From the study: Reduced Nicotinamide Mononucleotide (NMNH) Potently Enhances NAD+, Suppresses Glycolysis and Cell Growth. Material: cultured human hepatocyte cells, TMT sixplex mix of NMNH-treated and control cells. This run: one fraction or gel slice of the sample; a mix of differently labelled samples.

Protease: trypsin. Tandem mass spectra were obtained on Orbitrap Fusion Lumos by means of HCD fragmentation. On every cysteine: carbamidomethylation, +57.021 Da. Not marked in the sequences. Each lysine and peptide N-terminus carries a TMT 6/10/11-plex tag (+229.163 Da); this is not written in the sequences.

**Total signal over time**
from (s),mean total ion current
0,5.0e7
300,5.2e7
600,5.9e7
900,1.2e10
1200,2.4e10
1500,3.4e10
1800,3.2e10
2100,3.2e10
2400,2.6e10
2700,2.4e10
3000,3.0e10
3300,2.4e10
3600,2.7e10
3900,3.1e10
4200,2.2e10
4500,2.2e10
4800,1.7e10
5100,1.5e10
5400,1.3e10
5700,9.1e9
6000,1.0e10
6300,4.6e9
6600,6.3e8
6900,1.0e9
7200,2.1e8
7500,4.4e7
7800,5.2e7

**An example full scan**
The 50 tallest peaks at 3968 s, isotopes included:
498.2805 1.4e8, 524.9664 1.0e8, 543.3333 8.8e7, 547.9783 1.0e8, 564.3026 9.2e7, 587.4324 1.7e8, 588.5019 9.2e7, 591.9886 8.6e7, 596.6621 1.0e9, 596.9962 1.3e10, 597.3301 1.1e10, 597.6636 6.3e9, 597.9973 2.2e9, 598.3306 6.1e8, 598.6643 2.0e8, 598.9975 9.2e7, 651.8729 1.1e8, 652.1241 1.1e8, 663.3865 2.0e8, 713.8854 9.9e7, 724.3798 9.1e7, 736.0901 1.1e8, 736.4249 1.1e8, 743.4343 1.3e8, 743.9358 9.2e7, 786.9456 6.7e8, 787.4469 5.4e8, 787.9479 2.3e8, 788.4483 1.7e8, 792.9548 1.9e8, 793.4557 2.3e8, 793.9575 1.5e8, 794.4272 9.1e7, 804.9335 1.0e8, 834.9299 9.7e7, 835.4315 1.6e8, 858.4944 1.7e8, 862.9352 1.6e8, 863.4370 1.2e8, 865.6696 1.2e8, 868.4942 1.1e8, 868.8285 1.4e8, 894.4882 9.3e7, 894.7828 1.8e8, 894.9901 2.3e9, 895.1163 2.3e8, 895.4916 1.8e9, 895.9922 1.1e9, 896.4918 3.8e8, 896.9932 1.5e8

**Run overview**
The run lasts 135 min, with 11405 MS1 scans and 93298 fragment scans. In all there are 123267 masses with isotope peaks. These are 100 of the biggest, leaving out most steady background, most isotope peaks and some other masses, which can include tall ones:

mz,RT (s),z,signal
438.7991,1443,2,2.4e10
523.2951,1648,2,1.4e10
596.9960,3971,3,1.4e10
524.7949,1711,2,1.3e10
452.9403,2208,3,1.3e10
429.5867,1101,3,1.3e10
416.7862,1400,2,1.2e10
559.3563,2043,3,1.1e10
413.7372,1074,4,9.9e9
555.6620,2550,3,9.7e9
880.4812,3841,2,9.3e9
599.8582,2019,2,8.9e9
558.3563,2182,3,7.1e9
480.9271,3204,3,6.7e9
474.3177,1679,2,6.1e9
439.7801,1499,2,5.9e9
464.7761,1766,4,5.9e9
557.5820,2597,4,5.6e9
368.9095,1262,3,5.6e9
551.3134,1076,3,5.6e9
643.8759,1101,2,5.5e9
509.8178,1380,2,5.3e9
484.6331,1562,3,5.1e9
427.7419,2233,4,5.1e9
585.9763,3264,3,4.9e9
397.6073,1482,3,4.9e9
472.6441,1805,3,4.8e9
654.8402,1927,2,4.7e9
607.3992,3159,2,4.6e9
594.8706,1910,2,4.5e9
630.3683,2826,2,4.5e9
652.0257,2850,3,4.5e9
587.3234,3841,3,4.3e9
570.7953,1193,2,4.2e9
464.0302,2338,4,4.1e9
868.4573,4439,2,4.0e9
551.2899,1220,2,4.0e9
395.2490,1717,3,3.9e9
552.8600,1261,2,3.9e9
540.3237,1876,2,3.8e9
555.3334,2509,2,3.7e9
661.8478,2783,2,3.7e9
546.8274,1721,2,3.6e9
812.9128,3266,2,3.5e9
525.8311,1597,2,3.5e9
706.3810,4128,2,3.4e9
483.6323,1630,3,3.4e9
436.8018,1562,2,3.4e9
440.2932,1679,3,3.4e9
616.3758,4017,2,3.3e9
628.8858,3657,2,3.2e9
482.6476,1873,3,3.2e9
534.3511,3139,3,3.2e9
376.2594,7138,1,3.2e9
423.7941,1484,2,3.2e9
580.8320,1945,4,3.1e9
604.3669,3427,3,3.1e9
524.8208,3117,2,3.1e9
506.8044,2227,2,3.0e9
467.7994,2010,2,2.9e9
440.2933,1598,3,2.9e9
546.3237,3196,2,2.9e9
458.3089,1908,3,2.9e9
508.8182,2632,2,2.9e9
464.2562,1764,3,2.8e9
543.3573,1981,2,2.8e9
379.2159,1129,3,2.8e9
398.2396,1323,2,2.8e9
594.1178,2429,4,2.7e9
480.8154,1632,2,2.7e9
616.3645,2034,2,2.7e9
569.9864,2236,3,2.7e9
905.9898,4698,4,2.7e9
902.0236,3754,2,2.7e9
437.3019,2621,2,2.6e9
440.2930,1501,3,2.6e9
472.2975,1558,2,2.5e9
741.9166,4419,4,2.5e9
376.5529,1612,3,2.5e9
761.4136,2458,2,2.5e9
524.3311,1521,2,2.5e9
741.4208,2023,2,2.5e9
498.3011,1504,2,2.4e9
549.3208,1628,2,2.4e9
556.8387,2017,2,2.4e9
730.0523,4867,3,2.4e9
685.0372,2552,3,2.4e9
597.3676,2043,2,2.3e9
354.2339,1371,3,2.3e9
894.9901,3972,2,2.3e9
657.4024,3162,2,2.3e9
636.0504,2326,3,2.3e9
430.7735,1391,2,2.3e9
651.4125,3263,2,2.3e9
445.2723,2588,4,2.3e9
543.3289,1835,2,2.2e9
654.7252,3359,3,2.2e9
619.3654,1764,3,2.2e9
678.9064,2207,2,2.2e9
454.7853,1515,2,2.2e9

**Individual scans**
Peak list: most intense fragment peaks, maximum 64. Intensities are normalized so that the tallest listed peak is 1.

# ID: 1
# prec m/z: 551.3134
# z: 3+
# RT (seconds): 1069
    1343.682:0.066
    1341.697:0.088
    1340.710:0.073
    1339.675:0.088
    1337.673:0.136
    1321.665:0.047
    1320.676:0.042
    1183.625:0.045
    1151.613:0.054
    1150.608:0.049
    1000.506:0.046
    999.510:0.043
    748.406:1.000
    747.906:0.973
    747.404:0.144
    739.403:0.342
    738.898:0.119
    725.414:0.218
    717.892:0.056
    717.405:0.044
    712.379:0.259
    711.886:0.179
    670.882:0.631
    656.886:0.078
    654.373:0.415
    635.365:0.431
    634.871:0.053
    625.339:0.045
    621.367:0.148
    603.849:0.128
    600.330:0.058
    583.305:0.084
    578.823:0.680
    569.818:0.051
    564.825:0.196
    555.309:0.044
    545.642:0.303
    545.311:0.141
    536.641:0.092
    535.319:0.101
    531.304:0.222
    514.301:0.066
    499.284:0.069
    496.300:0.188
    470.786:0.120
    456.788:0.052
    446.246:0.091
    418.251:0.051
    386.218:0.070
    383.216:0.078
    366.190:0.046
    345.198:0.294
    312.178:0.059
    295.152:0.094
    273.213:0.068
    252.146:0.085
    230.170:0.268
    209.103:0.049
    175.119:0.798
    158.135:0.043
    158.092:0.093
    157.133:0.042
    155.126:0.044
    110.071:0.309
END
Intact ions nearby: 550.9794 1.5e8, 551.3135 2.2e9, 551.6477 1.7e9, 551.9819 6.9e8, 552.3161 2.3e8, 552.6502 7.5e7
Identified fragments: 110.071: H immonium; 158.092: y1-NH3; 175.119: y1; 209.103: int(AH); 230.170: cleaved tag; 295.152: y2-NH3; 312.178: y2; 345.198: b1; 366.190: y3-NH3; 383.216: y3; 418.251: a2; 446.246: b2; 470.786: b4(2+); 496.300: y4; 514.301: b5(2+); 535.319: y7(2+); 545.311: parent-H2O(3+); 545.642: parent-NH3(3+); 555.309: a3; 569.818: b6-H2O(2+); 578.823: b6(2+); 583.305: b3; 603.849: y8(2+); 625.339: y5; 635.365: b7(2+); 654.373: y9(2+); 670.882: b8(2+); 712.379: y6
ID: DTHKSEIAHR
Confidence in the match: confident
Source protein: Albumin (ALB, P02769, Bos taurus), a common contaminant

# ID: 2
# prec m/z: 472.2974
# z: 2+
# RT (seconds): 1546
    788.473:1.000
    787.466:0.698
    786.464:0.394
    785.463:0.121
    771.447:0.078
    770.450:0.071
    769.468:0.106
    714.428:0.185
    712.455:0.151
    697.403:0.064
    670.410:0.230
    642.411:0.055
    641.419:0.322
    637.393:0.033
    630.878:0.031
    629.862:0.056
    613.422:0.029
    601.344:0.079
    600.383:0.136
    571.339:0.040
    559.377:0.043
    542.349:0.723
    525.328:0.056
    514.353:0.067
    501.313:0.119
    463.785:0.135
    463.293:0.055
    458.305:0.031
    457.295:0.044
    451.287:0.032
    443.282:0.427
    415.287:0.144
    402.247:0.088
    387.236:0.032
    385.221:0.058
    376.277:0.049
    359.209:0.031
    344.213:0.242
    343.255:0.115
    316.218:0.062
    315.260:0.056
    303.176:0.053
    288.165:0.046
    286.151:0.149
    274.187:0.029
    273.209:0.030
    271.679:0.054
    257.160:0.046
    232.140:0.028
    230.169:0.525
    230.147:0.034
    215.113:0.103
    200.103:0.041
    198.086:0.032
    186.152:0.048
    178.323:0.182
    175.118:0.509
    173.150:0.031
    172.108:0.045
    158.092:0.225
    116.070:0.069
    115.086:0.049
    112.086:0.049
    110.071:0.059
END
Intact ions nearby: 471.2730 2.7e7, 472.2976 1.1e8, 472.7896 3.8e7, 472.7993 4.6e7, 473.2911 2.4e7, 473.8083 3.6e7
Identified fragments: 112.086: R-NH3 immonium; 158.092: y1-NH3; 175.118: y1; 215.113: y2-NH3; 230.169: cleaved tag; 232.140: y2; 286.151: y3-NH3; 303.176: y3; 316.218: a1; 344.213: b1; 385.221: y4-NH3; 402.247: y4; 415.287: a2; 443.282: b2; 463.293: parent-H2O(2+); 463.785: parent-NH3(2+); 501.313: y5; 514.353: a3; 525.328: b3-NH3; 542.349: b3; 600.383: y6; 613.422: a4; 641.419: b4; 712.455: b5; 769.468: b6
ID: NVVVAGR
Confidence in the match: confident
Source protein: Bifunctional methylenetetrahydrofolate dehydrogenase/cyclohydrolase, mitochondrial (MTHFD2, P13995) (or a close relative)

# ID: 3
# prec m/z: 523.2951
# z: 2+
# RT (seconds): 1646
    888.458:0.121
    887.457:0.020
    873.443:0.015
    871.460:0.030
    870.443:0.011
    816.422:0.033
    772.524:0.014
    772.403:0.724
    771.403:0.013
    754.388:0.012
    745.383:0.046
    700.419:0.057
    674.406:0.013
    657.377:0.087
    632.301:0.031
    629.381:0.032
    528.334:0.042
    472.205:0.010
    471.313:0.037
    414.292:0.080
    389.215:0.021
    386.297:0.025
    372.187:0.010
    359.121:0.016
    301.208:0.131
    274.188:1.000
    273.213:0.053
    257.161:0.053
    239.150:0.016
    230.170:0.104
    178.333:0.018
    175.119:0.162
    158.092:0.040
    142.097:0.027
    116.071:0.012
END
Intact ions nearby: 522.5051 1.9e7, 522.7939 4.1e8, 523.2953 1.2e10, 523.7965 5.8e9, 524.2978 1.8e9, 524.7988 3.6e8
Identified fragments: 158.092: y1-NH3; 175.119: y1; 230.170: cleaved tag; 257.161: y2-NH3; 273.213: a1; 274.188: y2; 301.208: b1; 359.121: int(GGED); 372.187: y3-NH3; 386.297: a2; 389.215: y3; 414.292: b2; 471.313: b3; 528.334: b4; 629.381: a5; 632.301: y6; 657.377: b5; 745.383: y7; 754.388: b6-H2O; 772.403: b6
ID: ALGGEDVR
Confidence in the match: confident
Source protein: Alpha-2-HS-glycoprotein (AHSG, P12763, Bos taurus), a common contaminant

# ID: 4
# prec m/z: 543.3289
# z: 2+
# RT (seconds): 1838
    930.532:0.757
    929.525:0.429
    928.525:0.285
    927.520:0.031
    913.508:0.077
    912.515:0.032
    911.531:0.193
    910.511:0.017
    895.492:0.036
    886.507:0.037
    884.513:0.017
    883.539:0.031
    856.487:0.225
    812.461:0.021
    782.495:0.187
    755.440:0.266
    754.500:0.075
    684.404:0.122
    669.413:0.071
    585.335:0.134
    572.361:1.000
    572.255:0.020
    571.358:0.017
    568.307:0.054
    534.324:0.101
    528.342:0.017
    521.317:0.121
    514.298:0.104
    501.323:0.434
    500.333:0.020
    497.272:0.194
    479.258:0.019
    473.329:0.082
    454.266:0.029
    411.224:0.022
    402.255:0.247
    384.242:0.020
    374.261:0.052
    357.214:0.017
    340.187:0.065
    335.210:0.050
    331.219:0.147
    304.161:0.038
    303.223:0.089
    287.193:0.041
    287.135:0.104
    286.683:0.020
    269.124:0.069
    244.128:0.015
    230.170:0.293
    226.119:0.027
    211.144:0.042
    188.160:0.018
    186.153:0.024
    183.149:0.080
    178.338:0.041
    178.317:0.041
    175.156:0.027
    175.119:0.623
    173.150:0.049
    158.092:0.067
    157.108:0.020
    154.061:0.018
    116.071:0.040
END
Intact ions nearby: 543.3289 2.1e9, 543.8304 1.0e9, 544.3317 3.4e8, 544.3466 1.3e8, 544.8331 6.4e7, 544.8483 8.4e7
Identified fragments: 157.108: y1-H2O; 158.092: y1-NH3; 175.119: y1; 183.149: int(PI-CO); 211.144: int(PI); 230.170: cleaved tag; 287.135: y2-NH3; 303.223: a1; 304.161: y2; 331.219: b1; 340.187: int(PIE); 374.261: a2; 384.242: b2-H2O; 402.255: b2; 411.224: int(APIE); 473.329: a3; 497.272: y4-NH3; 501.323: b3; 514.298: y4; 534.324: parent-H2O(2+); 568.307: y5-NH3; 572.361: b4; 585.335: y5; 669.413: b5; 684.404: y6; 754.500: a6; 755.440: y7; 782.495: b6; 883.539: a7; 911.531: b7
ID: TAVAPIER
Confidence in the match: confident
Source protein: ADP/ATP translocase 2 (SLC25A5, P05141) (or a close relative)

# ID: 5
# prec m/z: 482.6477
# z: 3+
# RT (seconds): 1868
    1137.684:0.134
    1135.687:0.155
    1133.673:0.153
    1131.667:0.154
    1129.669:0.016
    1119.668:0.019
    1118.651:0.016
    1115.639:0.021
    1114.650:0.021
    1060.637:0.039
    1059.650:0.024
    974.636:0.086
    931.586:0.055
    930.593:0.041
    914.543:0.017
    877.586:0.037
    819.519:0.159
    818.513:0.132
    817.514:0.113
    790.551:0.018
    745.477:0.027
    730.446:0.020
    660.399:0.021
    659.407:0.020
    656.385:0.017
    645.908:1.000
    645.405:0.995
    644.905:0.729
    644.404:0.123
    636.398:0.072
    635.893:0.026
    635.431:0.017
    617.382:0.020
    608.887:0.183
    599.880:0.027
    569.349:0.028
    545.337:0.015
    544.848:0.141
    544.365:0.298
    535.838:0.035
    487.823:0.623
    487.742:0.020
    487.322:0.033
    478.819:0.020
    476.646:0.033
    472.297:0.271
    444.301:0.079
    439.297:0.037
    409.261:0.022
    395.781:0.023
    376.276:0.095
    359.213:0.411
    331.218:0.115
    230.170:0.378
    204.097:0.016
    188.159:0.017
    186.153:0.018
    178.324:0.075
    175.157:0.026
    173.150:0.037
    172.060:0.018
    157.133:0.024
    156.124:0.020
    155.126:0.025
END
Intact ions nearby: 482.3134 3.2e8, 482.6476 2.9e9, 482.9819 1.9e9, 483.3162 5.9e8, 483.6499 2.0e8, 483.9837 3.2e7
Identified fragments: 230.170: cleaved tag; 331.218: a1; 359.213: b1; 376.276: y1; 395.781: y3(2+); 439.297: y4(2+); 444.301: a2; 472.297: b2; 476.646: parent-H2O(3+); 478.819: y5-H2O(2+); 487.823: y5(2+); 535.838: b6(2+); 544.365: y6(2+); 569.349: b3; 656.385: b4; 790.551: y3; 877.586: y4; 974.636: y5
ID: ELPSGKK
Confidence in the match: confident
Source protein: Peroxiredoxin-6 (PRDX6, P30041) (or a close relative)

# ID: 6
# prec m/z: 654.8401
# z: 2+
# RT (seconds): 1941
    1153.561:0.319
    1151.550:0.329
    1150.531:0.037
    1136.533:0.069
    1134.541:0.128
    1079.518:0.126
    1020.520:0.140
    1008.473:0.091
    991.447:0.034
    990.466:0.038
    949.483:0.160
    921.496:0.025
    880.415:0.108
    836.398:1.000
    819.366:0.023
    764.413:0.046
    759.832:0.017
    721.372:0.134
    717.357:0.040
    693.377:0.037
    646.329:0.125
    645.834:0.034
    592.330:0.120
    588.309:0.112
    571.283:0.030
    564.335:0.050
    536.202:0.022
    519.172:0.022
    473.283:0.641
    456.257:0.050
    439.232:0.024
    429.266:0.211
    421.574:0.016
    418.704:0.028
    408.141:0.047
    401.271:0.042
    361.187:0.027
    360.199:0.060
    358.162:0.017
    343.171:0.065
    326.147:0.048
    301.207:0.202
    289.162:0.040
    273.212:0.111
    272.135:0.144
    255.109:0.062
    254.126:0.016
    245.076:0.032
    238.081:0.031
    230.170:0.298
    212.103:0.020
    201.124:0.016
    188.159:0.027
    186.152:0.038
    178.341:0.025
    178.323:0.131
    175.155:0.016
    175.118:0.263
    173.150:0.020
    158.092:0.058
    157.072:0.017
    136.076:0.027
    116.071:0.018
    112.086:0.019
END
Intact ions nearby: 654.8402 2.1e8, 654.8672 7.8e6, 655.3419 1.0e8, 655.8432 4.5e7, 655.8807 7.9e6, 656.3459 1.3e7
Identified fragments: 112.086: R-NH3 immonium; 136.076: Y immonium; 158.092: y1-NH3; 175.118: y1; 230.170: cleaved tag; 245.076: int(ED); 272.135: y2-NH3; 273.212: a1; 289.162: y2; 301.207: b1; 343.171: y3-NH3; 358.162: int(EDI); 360.199: y3; 401.271: a2; 408.141: int(YED); 429.266: b2; 456.257: y4-NH3; 473.283: y4; 536.202: int(QYED); 564.335: a3; 571.283: y5-NH3; 588.309: y5; 592.330: b3; 645.834: parent-H2O(2+); 646.329: parent-NH3(2+); 693.377: a4; 717.357: y6; 721.372: b4; 819.366: b5-NH3; 836.398: b5; 880.415: y7; 949.483: b6; 990.466: y8-H2O; 991.447: y8-NH3; 1008.473: y8; 1020.520: b7
ID: AQYEDIANR
Confidence in the match: confident
Source protein: Keratin, type II cytoskeletal 8 (KRT8, P05787) (or a close relative)

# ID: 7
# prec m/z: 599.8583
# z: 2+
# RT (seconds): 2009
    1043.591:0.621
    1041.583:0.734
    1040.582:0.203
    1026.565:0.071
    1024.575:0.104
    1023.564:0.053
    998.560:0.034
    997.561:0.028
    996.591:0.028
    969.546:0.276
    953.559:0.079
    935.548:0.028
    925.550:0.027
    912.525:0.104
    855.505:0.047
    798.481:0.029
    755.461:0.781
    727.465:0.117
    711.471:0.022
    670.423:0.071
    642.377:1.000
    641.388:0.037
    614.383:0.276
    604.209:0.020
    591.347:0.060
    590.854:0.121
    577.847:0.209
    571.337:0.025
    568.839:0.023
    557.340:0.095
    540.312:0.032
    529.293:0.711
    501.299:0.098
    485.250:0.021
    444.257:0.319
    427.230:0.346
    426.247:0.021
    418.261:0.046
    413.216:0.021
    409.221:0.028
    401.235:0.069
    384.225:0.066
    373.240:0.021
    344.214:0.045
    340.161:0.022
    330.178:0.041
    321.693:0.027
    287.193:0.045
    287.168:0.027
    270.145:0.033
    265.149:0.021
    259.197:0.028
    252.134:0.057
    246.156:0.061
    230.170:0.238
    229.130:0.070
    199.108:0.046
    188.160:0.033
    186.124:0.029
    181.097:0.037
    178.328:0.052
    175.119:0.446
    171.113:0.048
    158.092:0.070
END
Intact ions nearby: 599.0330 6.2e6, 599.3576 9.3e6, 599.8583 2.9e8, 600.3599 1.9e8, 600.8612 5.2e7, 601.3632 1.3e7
Identified fragments: 158.092: y1-NH3; 171.113: int(PT-CO); 175.119: y1; 181.097: int(PT-H2O); 199.108: int(PT); 229.130: y2-NH3; 230.170: cleaved tag; 246.156: y2; 252.134: int(PTA-H2O); 259.197: a1; 270.145: int(PTA); 287.193: b1; 330.178: y3-NH3; 344.214: b2; 373.240: a3; 401.235: b3; 426.247: y4-H2O; 427.230: y4-NH3; 444.257: y4; 501.299: a4; 529.293: b4; 540.312: y5-NH3; 557.340: y5; 590.854: parent-H2O(2+); 591.347: parent-NH3(2+); 614.383: a5; 642.377: b5; 670.423: y6; 727.465: a6; 755.461: b6; 798.481: y7; 855.505: y8; 912.525: y9; 935.548: b8-H2O; 953.559: b8
ID: GGGQIIPTAR
Confidence in the match: confident
Source protein: Elongation factor 2 (EEF2, P13639) (or a close relative)

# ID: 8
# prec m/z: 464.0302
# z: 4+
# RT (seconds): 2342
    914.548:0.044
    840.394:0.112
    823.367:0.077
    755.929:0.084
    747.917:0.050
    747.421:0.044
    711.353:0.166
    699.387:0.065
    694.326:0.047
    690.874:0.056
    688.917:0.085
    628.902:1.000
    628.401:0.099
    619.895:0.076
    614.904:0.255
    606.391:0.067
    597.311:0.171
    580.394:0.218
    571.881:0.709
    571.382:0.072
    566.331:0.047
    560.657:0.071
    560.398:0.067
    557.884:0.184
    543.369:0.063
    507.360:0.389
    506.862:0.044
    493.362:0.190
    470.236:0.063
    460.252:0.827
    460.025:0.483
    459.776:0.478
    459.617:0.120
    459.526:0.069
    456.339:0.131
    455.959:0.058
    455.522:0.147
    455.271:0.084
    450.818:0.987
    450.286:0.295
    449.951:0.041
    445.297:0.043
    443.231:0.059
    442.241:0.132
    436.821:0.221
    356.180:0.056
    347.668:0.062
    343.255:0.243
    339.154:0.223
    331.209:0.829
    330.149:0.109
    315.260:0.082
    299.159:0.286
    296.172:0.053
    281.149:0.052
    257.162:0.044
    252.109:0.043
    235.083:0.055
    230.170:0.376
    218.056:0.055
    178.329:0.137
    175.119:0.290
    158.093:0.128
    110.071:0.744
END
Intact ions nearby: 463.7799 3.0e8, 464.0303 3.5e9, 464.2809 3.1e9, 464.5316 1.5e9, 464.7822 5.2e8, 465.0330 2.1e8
Identified fragments: 110.071: H immonium; 158.093: y1-NH3; 175.119: y1; 230.170: cleaved tag; 252.109: int(NH); 257.162: y2-NH3; 299.159: y5(2+); 315.260: a1; 331.209: y3; 343.255: b1; 347.668: y6-NH3(2+); 356.180: y6(2+); 442.241: y4-H2O; 445.297: int(SK); 450.818: b4(2+); 456.339: b2; 459.526: parent-H2O(4+); 459.776: parent-NH3(4+); 460.025: parent-NH3(4+)+i; 460.252: y4; 507.360: b5(2+); 543.369: b3; 571.881: b6(2+); 597.311: y5; 619.895: b7-H2O(2+); 628.902: b7(2+); 688.917: b8-NH3(2+); 690.874: y10-NH3(2+); 694.326: y6-NH3; 699.387: y10(2+); 711.353: y6; 747.421: y11-NH3(2+); 747.917: y11-NH3(2+)+i; 755.929: y11(2+); 823.367: y7-NH3; 840.394: y7
ID: IISKIENHEGVR
Confidence in the match: confident
Source protein: Pyruvate kinase PKM (PKM, P14618)

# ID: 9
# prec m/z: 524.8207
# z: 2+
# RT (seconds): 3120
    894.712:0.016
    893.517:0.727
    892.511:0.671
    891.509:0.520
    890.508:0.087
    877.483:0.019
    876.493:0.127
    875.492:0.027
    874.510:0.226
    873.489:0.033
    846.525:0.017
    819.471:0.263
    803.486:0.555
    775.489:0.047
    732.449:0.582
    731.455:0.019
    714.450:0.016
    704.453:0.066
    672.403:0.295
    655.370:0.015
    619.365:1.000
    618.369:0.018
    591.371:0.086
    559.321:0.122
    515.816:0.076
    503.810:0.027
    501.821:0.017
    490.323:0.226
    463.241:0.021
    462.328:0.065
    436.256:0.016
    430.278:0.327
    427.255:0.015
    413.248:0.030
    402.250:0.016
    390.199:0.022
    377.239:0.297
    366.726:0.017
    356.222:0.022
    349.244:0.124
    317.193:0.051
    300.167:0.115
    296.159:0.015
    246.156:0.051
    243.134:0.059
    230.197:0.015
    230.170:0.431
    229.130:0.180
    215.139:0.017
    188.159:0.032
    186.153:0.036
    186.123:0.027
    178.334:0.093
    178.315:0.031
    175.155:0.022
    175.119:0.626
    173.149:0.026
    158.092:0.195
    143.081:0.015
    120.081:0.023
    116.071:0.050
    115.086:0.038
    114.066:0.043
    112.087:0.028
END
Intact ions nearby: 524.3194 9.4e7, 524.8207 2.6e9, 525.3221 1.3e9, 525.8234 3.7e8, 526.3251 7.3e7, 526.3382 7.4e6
Identified fragments: 112.087: R-NH3 immonium; 115.086: int(AA-CO); 120.081: F immonium; 143.081: int(AA); 158.092: y1-NH3; 175.119: y1; 215.139: int(IE-CO); 229.130: y2-NH3; 230.170: cleaved tag; 243.134: int(IE); 246.156: y2; 300.167: y3-NH3; 317.193: y3; 349.244: a1; 377.239: b1; 413.248: y4-NH3; 427.255: int(IEIA); 430.278: y4; 462.328: a2; 490.323: b2; 515.816: parent-H2O(2+); 559.321: y5; 591.371: a3; 619.365: b3; 672.403: y6; 704.453: a4; 732.449: b4; 775.489: a5; 803.486: b5
ID: FIEIAAR
Confidence in the match: confident
Source protein: Heterogeneous nuclear ribonucleoprotein U (HNRNPU, Q00839)

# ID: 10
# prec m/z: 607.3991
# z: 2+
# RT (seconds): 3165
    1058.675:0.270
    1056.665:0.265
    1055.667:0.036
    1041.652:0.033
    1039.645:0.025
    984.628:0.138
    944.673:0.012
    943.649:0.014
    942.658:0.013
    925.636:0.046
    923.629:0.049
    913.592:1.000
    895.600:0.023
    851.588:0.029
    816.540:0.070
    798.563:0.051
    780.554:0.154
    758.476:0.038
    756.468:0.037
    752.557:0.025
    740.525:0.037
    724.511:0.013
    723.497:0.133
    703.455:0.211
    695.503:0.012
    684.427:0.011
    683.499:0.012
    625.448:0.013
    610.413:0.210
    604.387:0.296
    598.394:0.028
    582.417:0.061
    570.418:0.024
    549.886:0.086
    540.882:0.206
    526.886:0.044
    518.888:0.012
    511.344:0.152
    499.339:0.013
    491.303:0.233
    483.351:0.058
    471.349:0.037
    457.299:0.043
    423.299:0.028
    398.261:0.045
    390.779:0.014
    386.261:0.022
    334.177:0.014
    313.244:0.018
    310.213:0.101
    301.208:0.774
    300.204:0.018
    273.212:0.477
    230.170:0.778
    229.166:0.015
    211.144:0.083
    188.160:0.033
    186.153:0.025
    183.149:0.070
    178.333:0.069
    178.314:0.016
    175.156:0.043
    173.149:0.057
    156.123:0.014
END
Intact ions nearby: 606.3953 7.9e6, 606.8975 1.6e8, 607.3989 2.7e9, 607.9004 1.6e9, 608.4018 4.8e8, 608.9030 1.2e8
Identified fragments: 183.149: int(PL-CO); 211.144: int(PL); 230.170: cleaved tag; 273.212: a1; 301.208: b1; 310.213: int(PLV); 398.261: b2; 423.299: int(PLVL); 457.299: y6(2+); 471.349: int(LK); 483.351: a3; 491.303: y2; 511.344: b3; 540.882: b6(2+); 570.418: int(VLK); 582.417: a4; 598.394: parent-H2O(2+); 604.387: y3; 610.413: b4; 683.499: int(LVLK); 695.503: a5; 703.455: y4; 723.497: b5; 780.554: int(PLVLK); 816.540: y5; 913.592: y6
ID: APLVLKD
Confidence in the match: confident
Source protein: Parkinson disease protein 7 (PARK7, Q99497)

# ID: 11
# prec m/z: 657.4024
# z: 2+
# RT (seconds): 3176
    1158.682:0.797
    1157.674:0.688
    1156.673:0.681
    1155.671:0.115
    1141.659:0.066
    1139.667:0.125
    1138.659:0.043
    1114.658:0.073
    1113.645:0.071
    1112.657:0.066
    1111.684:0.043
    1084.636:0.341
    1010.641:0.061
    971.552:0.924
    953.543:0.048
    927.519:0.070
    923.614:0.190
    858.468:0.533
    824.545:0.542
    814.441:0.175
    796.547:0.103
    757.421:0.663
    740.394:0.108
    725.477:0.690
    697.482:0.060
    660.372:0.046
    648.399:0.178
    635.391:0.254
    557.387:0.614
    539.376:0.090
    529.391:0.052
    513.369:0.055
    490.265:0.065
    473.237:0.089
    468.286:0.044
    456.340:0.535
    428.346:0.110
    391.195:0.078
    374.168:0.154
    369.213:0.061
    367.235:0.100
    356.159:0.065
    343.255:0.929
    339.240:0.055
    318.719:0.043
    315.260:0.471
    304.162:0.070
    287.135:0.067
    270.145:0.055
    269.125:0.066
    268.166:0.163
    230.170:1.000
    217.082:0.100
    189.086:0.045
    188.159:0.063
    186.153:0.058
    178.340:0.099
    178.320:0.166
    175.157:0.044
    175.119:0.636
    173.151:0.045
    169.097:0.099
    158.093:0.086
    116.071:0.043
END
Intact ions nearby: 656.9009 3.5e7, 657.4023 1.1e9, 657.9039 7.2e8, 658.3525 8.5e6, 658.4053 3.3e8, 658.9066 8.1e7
Identified fragments: 158.093: y1-NH3; 169.097: int(PA); 175.119: y1; 189.086: int(SE-CO); 217.082: int(SE); 230.170: cleaved tag; 268.166: int(PAV); 270.145: int(TPA); 287.135: y2-NH3; 304.162: y2; 315.260: a1; 343.255: b1; 367.235: int(PAVV); 369.213: int(TPAV); 374.168: y3-NH3; 391.195: y3; 428.346: a2; 456.340: b2; 473.237: y4-NH3; 490.265: y4; 529.391: a3; 539.376: b3-H2O; 557.387: b3; 648.399: parent-H2O(2+); 660.372: y6; 697.482: a5; 725.477: b5; 740.394: y7-NH3; 757.421: y7; 796.547: a6; 824.545: b6; 858.468: y8; 923.614: b7; 953.543: y9-H2O; 971.552: y9; 1010.641: b8
ID: LITPAVVSER
Confidence in the match: confident
Source protein: Small ribosomal subunit protein eS25 (RPS25, P62851)

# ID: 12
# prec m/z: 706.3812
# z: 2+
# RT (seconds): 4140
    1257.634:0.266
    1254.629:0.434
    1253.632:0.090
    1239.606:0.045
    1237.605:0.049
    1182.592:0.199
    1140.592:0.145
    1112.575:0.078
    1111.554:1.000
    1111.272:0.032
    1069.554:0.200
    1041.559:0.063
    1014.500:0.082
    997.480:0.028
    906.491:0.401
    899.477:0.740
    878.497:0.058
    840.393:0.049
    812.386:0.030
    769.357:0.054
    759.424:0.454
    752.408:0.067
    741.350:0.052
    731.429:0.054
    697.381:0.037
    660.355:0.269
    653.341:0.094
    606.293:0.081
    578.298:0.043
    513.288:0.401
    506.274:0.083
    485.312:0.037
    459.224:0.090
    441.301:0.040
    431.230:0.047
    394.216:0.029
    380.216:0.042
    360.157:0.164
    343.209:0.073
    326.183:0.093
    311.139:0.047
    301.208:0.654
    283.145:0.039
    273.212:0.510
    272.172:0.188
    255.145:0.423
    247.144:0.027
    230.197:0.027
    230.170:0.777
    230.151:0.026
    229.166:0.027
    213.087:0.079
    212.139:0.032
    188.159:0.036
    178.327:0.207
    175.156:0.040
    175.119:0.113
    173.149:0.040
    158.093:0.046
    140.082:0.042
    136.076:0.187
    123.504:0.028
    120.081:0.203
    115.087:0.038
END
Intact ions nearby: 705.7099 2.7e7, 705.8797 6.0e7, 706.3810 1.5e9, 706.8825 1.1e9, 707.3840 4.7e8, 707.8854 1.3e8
Identified fragments: 120.081: F immonium; 136.076: Y immonium; 158.093: y1-NH3; 175.119: y1; 213.087: int(PD); 230.170: cleaved tag; 247.144: int(FV); 255.145: y2-NH3; 272.172: y2; 273.212: a1; 283.145: int(FY-CO); 301.208: b1; 311.139: int(FY); 326.183: y3-NH3; 343.209: y3; 360.157: int(PDF); 459.224: int(PDFV); 506.274: y4; 513.288: b3; 606.293: int(PDFVF); 653.341: y5; 660.355: b4; 697.381: parent-H2O(2+); 731.429: a5; 752.408: y6; 759.424: b5; 769.357: int(PDFVFY); 878.497: a6; 899.477: y7; 906.491: b6; 997.480: y8-NH3; 1014.500: y8; 1041.559: a7; 1069.554: b7; 1111.554: y9; 1140.592: b8
ID: APDFVFYAPR
Confidence in the match: confident
Source protein: Ezrin (EZR, P15311) (or a close relative)

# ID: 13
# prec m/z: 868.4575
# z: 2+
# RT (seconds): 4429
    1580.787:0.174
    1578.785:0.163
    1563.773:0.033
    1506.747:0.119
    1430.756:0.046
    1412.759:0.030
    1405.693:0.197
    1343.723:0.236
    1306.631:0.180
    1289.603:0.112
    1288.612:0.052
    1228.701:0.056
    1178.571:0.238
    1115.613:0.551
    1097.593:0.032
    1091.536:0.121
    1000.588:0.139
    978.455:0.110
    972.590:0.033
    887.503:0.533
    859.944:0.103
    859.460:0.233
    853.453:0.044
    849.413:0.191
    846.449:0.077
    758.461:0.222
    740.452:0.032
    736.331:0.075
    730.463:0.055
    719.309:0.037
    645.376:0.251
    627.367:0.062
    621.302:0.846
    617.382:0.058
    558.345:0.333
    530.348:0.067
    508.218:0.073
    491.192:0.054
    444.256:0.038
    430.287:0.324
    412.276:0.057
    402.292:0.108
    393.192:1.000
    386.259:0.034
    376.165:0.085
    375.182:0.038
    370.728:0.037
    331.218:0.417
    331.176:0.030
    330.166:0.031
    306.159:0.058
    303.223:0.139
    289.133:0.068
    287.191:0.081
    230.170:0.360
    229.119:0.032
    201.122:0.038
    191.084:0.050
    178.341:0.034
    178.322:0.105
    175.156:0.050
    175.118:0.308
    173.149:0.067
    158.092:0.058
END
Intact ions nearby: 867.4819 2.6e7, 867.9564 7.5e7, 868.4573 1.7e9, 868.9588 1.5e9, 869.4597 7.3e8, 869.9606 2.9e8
Identified fragments: 158.092: y1-NH3; 175.118: y1; 201.122: int(SL); 229.119: int(ID); 230.170: cleaved tag; 289.133: y2-NH3; 303.223: a1; 306.159: y2; 330.166: int(SLE); 331.218: b1; 375.182: y3-H2O; 376.165: y3-NH3; 393.192: y3; 402.292: a2; 412.276: b2-H2O; 430.287: b2; 491.192: y4-NH3; 508.218: y4; 530.348: a3; 558.345: b3; 617.382: a4; 621.302: y5; 627.367: b4-H2O; 645.376: b4; 719.309: y6-NH3; 730.463: a5; 736.331: y6; 740.452: b5-H2O; 758.461: b5; 849.413: y7; 859.460: parent-H2O(2+); 859.944: parent-NH3(2+); 887.503: b6; 972.590: a7; 978.455: y8; 1000.588: b7; 1091.536: y9; 1115.613: b8; 1178.571: y10; 1228.701: b9; 1288.612: y11-H2O; 1289.603: y11-NH3; 1306.631: y11; 1343.723: b10; 1405.693: y12; 1412.759: b11-H2O; 1430.756: b11
ID: TVQSLEIDLDSMR
Confidence in the match: confident
Source protein: Keratin, type I cytoskeletal 18 (KRT18, P05783) (or a close relative)

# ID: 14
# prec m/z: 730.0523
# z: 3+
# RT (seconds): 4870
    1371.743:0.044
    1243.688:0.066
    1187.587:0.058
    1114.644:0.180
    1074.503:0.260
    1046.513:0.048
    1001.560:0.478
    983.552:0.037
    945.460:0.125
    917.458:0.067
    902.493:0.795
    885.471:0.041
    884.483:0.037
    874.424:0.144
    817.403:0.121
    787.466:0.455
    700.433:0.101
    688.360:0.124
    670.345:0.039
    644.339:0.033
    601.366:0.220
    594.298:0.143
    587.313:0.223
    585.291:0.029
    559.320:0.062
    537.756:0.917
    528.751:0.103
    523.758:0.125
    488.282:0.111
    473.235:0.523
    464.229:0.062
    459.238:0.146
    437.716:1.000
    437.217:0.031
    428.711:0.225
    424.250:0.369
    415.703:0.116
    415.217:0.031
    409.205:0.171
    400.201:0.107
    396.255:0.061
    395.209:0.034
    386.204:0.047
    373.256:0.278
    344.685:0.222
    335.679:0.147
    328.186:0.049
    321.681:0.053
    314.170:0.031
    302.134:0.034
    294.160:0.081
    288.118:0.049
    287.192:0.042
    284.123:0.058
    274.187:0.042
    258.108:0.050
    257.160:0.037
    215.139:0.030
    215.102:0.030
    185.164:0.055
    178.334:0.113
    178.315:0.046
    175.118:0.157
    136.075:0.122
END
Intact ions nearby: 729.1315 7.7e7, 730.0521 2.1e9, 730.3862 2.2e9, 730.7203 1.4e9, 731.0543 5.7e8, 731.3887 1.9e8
Identified fragments: 136.075: Y immonium; 175.118: y1; 215.102: int(VD); 257.160: y2-NH3; 258.108: int(EGA); 274.187: y2; 284.123: int(VDS-H2O); 287.192: b1; 288.118: int(TEG); 294.160: b3(2+); 302.134: int(VDS); 314.170: int(AEL); 328.186: int(LVD); 335.679: b4-H2O(2+); 344.685: b4(2+); 373.256: y3; 396.255: a2; 400.201: b5-H2O(2+); 409.205: b5(2+); 415.217: int(LVDS); 424.250: b2; 428.711: b6-H2O(2+); 437.716: b6(2+); 464.229: b7-H2O(2+); 473.235: b7(2+); 488.282: y4; 528.751: b8-H2O(2+); 537.756: b8(2+); 559.320: a3; 585.291: b9-H2O(2+); 587.313: b3; 594.298: b9(2+); 601.366: y5; 670.345: b4-H2O; 688.360: b4; 700.433: y6; 787.466: y7; 817.403: b5; 874.424: b6; 884.483: y8-H2O; 885.471: y8-NH3; 902.493: y8; 945.460: b7; 983.552: y9-H2O; 1001.560: y9; 1046.513: a8; 1074.503: b8; 1114.644: y10; 1187.587: b9; 1243.688: y11; 1371.743: y13
ID: GHYTEGAELVDSVLDVVR
Confidence in the match: confident
Source protein: Tubulin beta-4B chain (TUBB4B, P68371) (or a close relative)

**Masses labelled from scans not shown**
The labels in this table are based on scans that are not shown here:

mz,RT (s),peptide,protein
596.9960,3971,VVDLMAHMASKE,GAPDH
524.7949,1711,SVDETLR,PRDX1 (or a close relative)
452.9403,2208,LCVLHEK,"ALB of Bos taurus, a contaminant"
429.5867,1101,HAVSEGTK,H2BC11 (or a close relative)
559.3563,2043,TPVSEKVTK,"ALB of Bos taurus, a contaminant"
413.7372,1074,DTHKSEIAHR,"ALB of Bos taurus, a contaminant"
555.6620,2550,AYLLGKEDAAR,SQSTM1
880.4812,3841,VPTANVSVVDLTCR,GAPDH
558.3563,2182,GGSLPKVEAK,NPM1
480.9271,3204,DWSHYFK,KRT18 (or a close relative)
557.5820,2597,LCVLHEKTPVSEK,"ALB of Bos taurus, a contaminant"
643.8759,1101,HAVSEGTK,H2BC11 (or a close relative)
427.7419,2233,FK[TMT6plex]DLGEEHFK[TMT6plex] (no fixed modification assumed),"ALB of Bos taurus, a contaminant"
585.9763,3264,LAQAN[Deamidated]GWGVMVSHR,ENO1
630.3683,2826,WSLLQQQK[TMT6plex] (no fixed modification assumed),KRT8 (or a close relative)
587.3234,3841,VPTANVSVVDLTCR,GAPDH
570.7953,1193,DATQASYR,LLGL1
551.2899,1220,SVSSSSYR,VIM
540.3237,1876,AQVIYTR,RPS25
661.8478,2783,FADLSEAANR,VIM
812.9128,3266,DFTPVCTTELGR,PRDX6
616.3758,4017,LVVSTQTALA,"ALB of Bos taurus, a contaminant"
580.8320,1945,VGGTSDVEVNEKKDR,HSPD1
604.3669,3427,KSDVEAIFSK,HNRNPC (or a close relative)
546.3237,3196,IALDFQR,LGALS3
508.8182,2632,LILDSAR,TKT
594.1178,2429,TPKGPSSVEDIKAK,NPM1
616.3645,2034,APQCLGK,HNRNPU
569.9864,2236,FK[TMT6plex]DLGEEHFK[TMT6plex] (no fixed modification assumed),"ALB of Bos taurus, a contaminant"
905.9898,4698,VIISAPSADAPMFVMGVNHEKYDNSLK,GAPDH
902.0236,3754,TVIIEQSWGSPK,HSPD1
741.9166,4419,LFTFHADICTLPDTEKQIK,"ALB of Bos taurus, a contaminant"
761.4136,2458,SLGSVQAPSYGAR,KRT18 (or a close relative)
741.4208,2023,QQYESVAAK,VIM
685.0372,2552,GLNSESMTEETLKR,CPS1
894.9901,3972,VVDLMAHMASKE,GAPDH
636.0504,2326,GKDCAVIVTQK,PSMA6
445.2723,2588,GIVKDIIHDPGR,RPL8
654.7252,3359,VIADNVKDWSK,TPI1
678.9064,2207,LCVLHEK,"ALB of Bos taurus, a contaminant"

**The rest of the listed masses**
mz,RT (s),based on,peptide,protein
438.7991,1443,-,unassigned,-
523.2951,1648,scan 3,ALGGEDVR,"AHSG of Bos taurus, a contaminant"
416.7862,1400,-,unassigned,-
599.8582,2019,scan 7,GGGQIIPTAR,EEF2 (or a close relative)
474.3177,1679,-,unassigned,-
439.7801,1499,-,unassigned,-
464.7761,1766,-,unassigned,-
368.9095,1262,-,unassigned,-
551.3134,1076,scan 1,DTHKSEIAHR,"ALB of Bos taurus, a contaminant"
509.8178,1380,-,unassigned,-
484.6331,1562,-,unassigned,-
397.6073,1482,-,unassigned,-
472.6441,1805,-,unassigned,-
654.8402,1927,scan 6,AQYEDIANR,KRT8 (or a close relative)
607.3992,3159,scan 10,APLVLKD,PARK7
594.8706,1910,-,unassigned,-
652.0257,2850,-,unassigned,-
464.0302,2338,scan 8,IISKIENHEGVR,PKM
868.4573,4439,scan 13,TVQSLEIDLDSMR,KRT18 (or a close relative)
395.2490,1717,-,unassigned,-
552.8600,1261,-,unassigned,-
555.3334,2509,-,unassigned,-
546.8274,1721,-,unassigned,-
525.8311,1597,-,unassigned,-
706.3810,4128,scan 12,APDFVFYAPR,EZR (or a close relative)
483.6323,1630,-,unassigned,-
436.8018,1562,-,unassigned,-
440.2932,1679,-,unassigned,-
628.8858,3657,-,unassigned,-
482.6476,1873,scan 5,ELPSGKK,PRDX6 (or a close relative)
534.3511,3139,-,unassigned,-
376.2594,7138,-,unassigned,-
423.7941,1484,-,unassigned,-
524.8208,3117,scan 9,FIEIAAR,HNRNPU
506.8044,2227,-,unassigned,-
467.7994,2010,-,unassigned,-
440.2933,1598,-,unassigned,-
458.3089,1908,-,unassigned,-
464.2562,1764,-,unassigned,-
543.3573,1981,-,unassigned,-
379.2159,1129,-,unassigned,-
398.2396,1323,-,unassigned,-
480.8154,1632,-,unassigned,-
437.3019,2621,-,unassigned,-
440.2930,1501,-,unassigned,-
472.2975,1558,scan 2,NVVVAGR,MTHFD2 (or a close relative)
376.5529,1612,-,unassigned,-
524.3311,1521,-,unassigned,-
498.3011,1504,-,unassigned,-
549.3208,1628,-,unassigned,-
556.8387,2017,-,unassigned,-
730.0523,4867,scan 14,GHYTEGAELVDSVLDVVR,TUBB4B (or a close relative)
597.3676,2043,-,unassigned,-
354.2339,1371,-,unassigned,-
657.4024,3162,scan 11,LITPAVVSER,RPS25
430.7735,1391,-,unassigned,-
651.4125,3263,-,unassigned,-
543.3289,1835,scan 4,TAVAPIER,SLC25A5 (or a close relative)
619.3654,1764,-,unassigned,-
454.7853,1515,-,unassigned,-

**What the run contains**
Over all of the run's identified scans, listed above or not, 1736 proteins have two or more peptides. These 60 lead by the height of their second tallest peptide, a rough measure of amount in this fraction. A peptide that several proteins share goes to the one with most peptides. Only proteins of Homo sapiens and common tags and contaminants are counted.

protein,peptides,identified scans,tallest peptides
"Albumin (ALB, P02769, Bos taurus), a common contaminant",40,409,1.3e10 1.1e10 9.9e9
"Glyceraldehyde-3-phosphate dehydrogenase (GAPDH, P04406)",37,329,1.4e10 9.3e9 2.7e9
"Keratin, type II cytoskeletal 8 (KRT8, P05787)",20,86,4.7e9 4.5e9 7.1e8
"Pyruvate kinase PKM (PKM, P14618)",28,225,4.1e9 4.0e9 9.0e8
"Keratin, type I cytoskeletal 18 (KRT18, P05783)",26,212,6.7e9 4.0e9 2.5e9
"Vimentin (VIM, P08670)",29,148,4.0e9 3.7e9 2.5e9
"Peroxiredoxin-6 (PRDX6, P30041)",9,40,3.5e9 3.2e9 2.5e8
"Nucleophosmin (NPM1, P06748)",9,201,7.1e9 2.7e9 1.1e9
"60 kDa heat shock protein, mitochondrial (HSPD1, P10809)",18,101,3.1e9 2.7e9 1.6e9
"Heterogeneous nuclear ribonucleoprotein U (HNRNPU, Q00839)",15,75,3.1e9 2.7e9 8.1e8
"Small ribosomal subunit protein eS25 (RPS25, P62851)",4,29,3.8e9 2.3e9 2.8e8
"Triosephosphate isomerase (TPI1, P60174)",13,87,3.0e9 2.2e9 1.3e9
"Alpha-enolase (ENO1, P06733)",26,723,4.9e9 2.1e9 1.2e9
"Carbamoyl-phosphate synthase [ammonia], mitochondrial (CPS1, P31327)",38,173,2.4e9 2.0e9 1.5e9
"Heterogeneous nuclear ribonucleoprotein K (HNRNPK, P61978)",8,55,2.9e9 2.0e9 9.7e8
"Ezrin (EZR, P15311)",19,108,3.4e9 1.8e9 1.2e9
"Nucleolin (NCL, P19338)",14,48,2.1e9 1.8e9 5.3e8
"Peroxiredoxin-1 (PRDX1, Q06830)",7,47,1.3e10 1.8e9 1.5e8
"Actin, cytoplasmic 2 (ACTG1, P63261)",40,296,6.4e9 1.7e9 6.6e8
"Elongation factor 1-alpha 1 (EEF1A1, P68104) (or a close relative)",25,251,1.5e9 1.5e9 9.6e8
"Small ribosomal subunit protein uS7 (RPS5, P46782)",5,22,1.8e9 1.5e9 3.4e7
"Phosphoglycerate kinase 1 (PGK1, P00558)",22,119,2.2e9 1.3e9 1.3e9
"Histone H2B type 1-J (H2BC11, P06899) (or a close relative)",11,94,1.3e10 1.2e9 9.6e8
"Transaldolase (TALDO1, P37837)",4,29,2.1e9 1.1e9 3.5e7
"Heat shock cognate 71 kDa protein (HSPA8, P11142)",24,207,4.8e9 1.0e9 6.5e8
"Elongation factor 2 (EEF2, P13639)",33,113,8.9e9 1.0e9 9.0e8
"ATP synthase F(1) complex subunit alpha, mitochondrial (ATP5F1A, P25705)",20,72,2.2e9 1.0e9 5.7e8
"T-complex protein 1 subunit theta (CCT8, P50990)",12,36,1.1e9 1.0e9 5.2e8
"Stress-70 protein, mitochondrial (HSPA9, P38646)",14,67,1.3e9 9.4e8 5.6e8
"Alpha-actinin-4 (ACTN4, O43707)",20,118,1.9e9 9.1e8 4.4e8
"Fructose-bisphosphate aldolase A (ALDOA, P04075)",16,56,9.4e8 9.1e8 5.2e8
"Heterogeneous nuclear ribonucleoprotein M (HNRNPM, P52272)",13,41,9.6e8 9.0e8 2.0e8
"Tubulin alpha-1B chain (TUBA1B, P68363) (or a close relative)",21,176,1.2e9 8.7e8 4.2e8
"Endoplasmin (HSP90B1, P14625)",11,95,1.6e9 8.6e8 2.9e8
"Heat shock 70 kDa protein 1A (HSPA1A, P0DMV8)",15,68,1.0e9 8.5e8 1.5e8
"Heat shock protein HSP 90-beta (HSP90AB1, P08238)",15,33,8.9e8 8.2e8 1.3e8
"Large ribosomal subunit protein uL2 (RPL8, P62917)",7,31,2.3e9 8.1e8 4.8e8
"Small ribosomal subunit protein uS11 (RPS14, P62263)",3,18,8.2e8 8.1e8 2.4e7
"Serotransferrin (TF, Q29443, Bos taurus), a common contaminant",18,65,1.0e9 8.0e8 5.3e8
"14-3-3 protein epsilon (YWHAE, P62258)",7,51,1.0e9 8.0e8 2.1e8
"Peptidyl-prolyl cis-trans isomerase A (PPIA, P62937)",15,84,7.8e8 7.6e8 7.3e8
"Ribonucleoside-diphosphate reductase large subunit (RRM1, P23921)",18,75,8.8e8 7.5e8 1.7e8
"Large ribosomal subunit protein uL5 (RPL11, P62913)",2,17,1.1e9 7.3e8
"Transketolase (TKT, P29401)",20,73,2.9e9 7.1e8 3.9e8
"Heat shock 70 kDa protein 4 (HSPA4, P34932)",13,45,7.9e8 7.1e8 2.0e8
"Large ribosomal subunit protein uL4 (RPL4, P36578)",13,43,8.3e8 7.0e8 5.6e8
"Protein S100-A4 (S100A4, P26447)",7,31,1.0e9 6.8e8 4.6e8
"Alpha-2-HS-glycoprotein (AHSG, P12763, Bos taurus), a common contaminant",15,121,1.4e10 6.6e8 2.9e8
"Splicing factor, proline- and glutamine-rich (SFPQ, P23246)",6,30,7.6e8 6.6e8 1.7e8
"Serine/arginine-rich splicing factor 3 (SRSF3, P84103)",3,18,6.7e8 6.5e8 4.2e7
"14-3-3 protein gamma (YWHAG, P61981)",4,13,8.9e8 6.5e8 7.3e7
"Deoxyuridine 5'-triphosphate nucleotidohydrolase, mitochondrial (DUT, P33316)",6,31,2.6e9 6.3e8 1.8e8
"Eukaryotic translation initiation factor 4 gamma 1 (EIF4G1, Q04637)",12,43,6.2e8 6.2e8 2.1e8
"Proteasome subunit alpha type-6 (PSMA6, P60900)",7,40,2.3e9 6.2e8 6.1e8
"SERPINE1 mRNA-binding protein 1 (SERBP1, Q8NC51)",7,27,9.9e8 6.2e8 2.1e8
"Small ribosomal subunit protein uS14 (RPS29, P62273)",4,23,7.9e8 6.2e8 2.1e8
"T-complex protein 1 subunit gamma (CCT3, P49368)",12,34,1.7e9 6.0e8 2.9e8
"Aldo-keto reductase family 1 member C1 (AKR1C1, Q04828)",18,100,9.2e8 5.9e8 5.6e8
"T-complex protein 1 subunit beta (CCT2, P78371)",10,46,6.8e8 5.9e8 3.4e8
"Annexin A2 (ANXA2, P07355)",16,46,2.8e9 5.7e8 3.9e8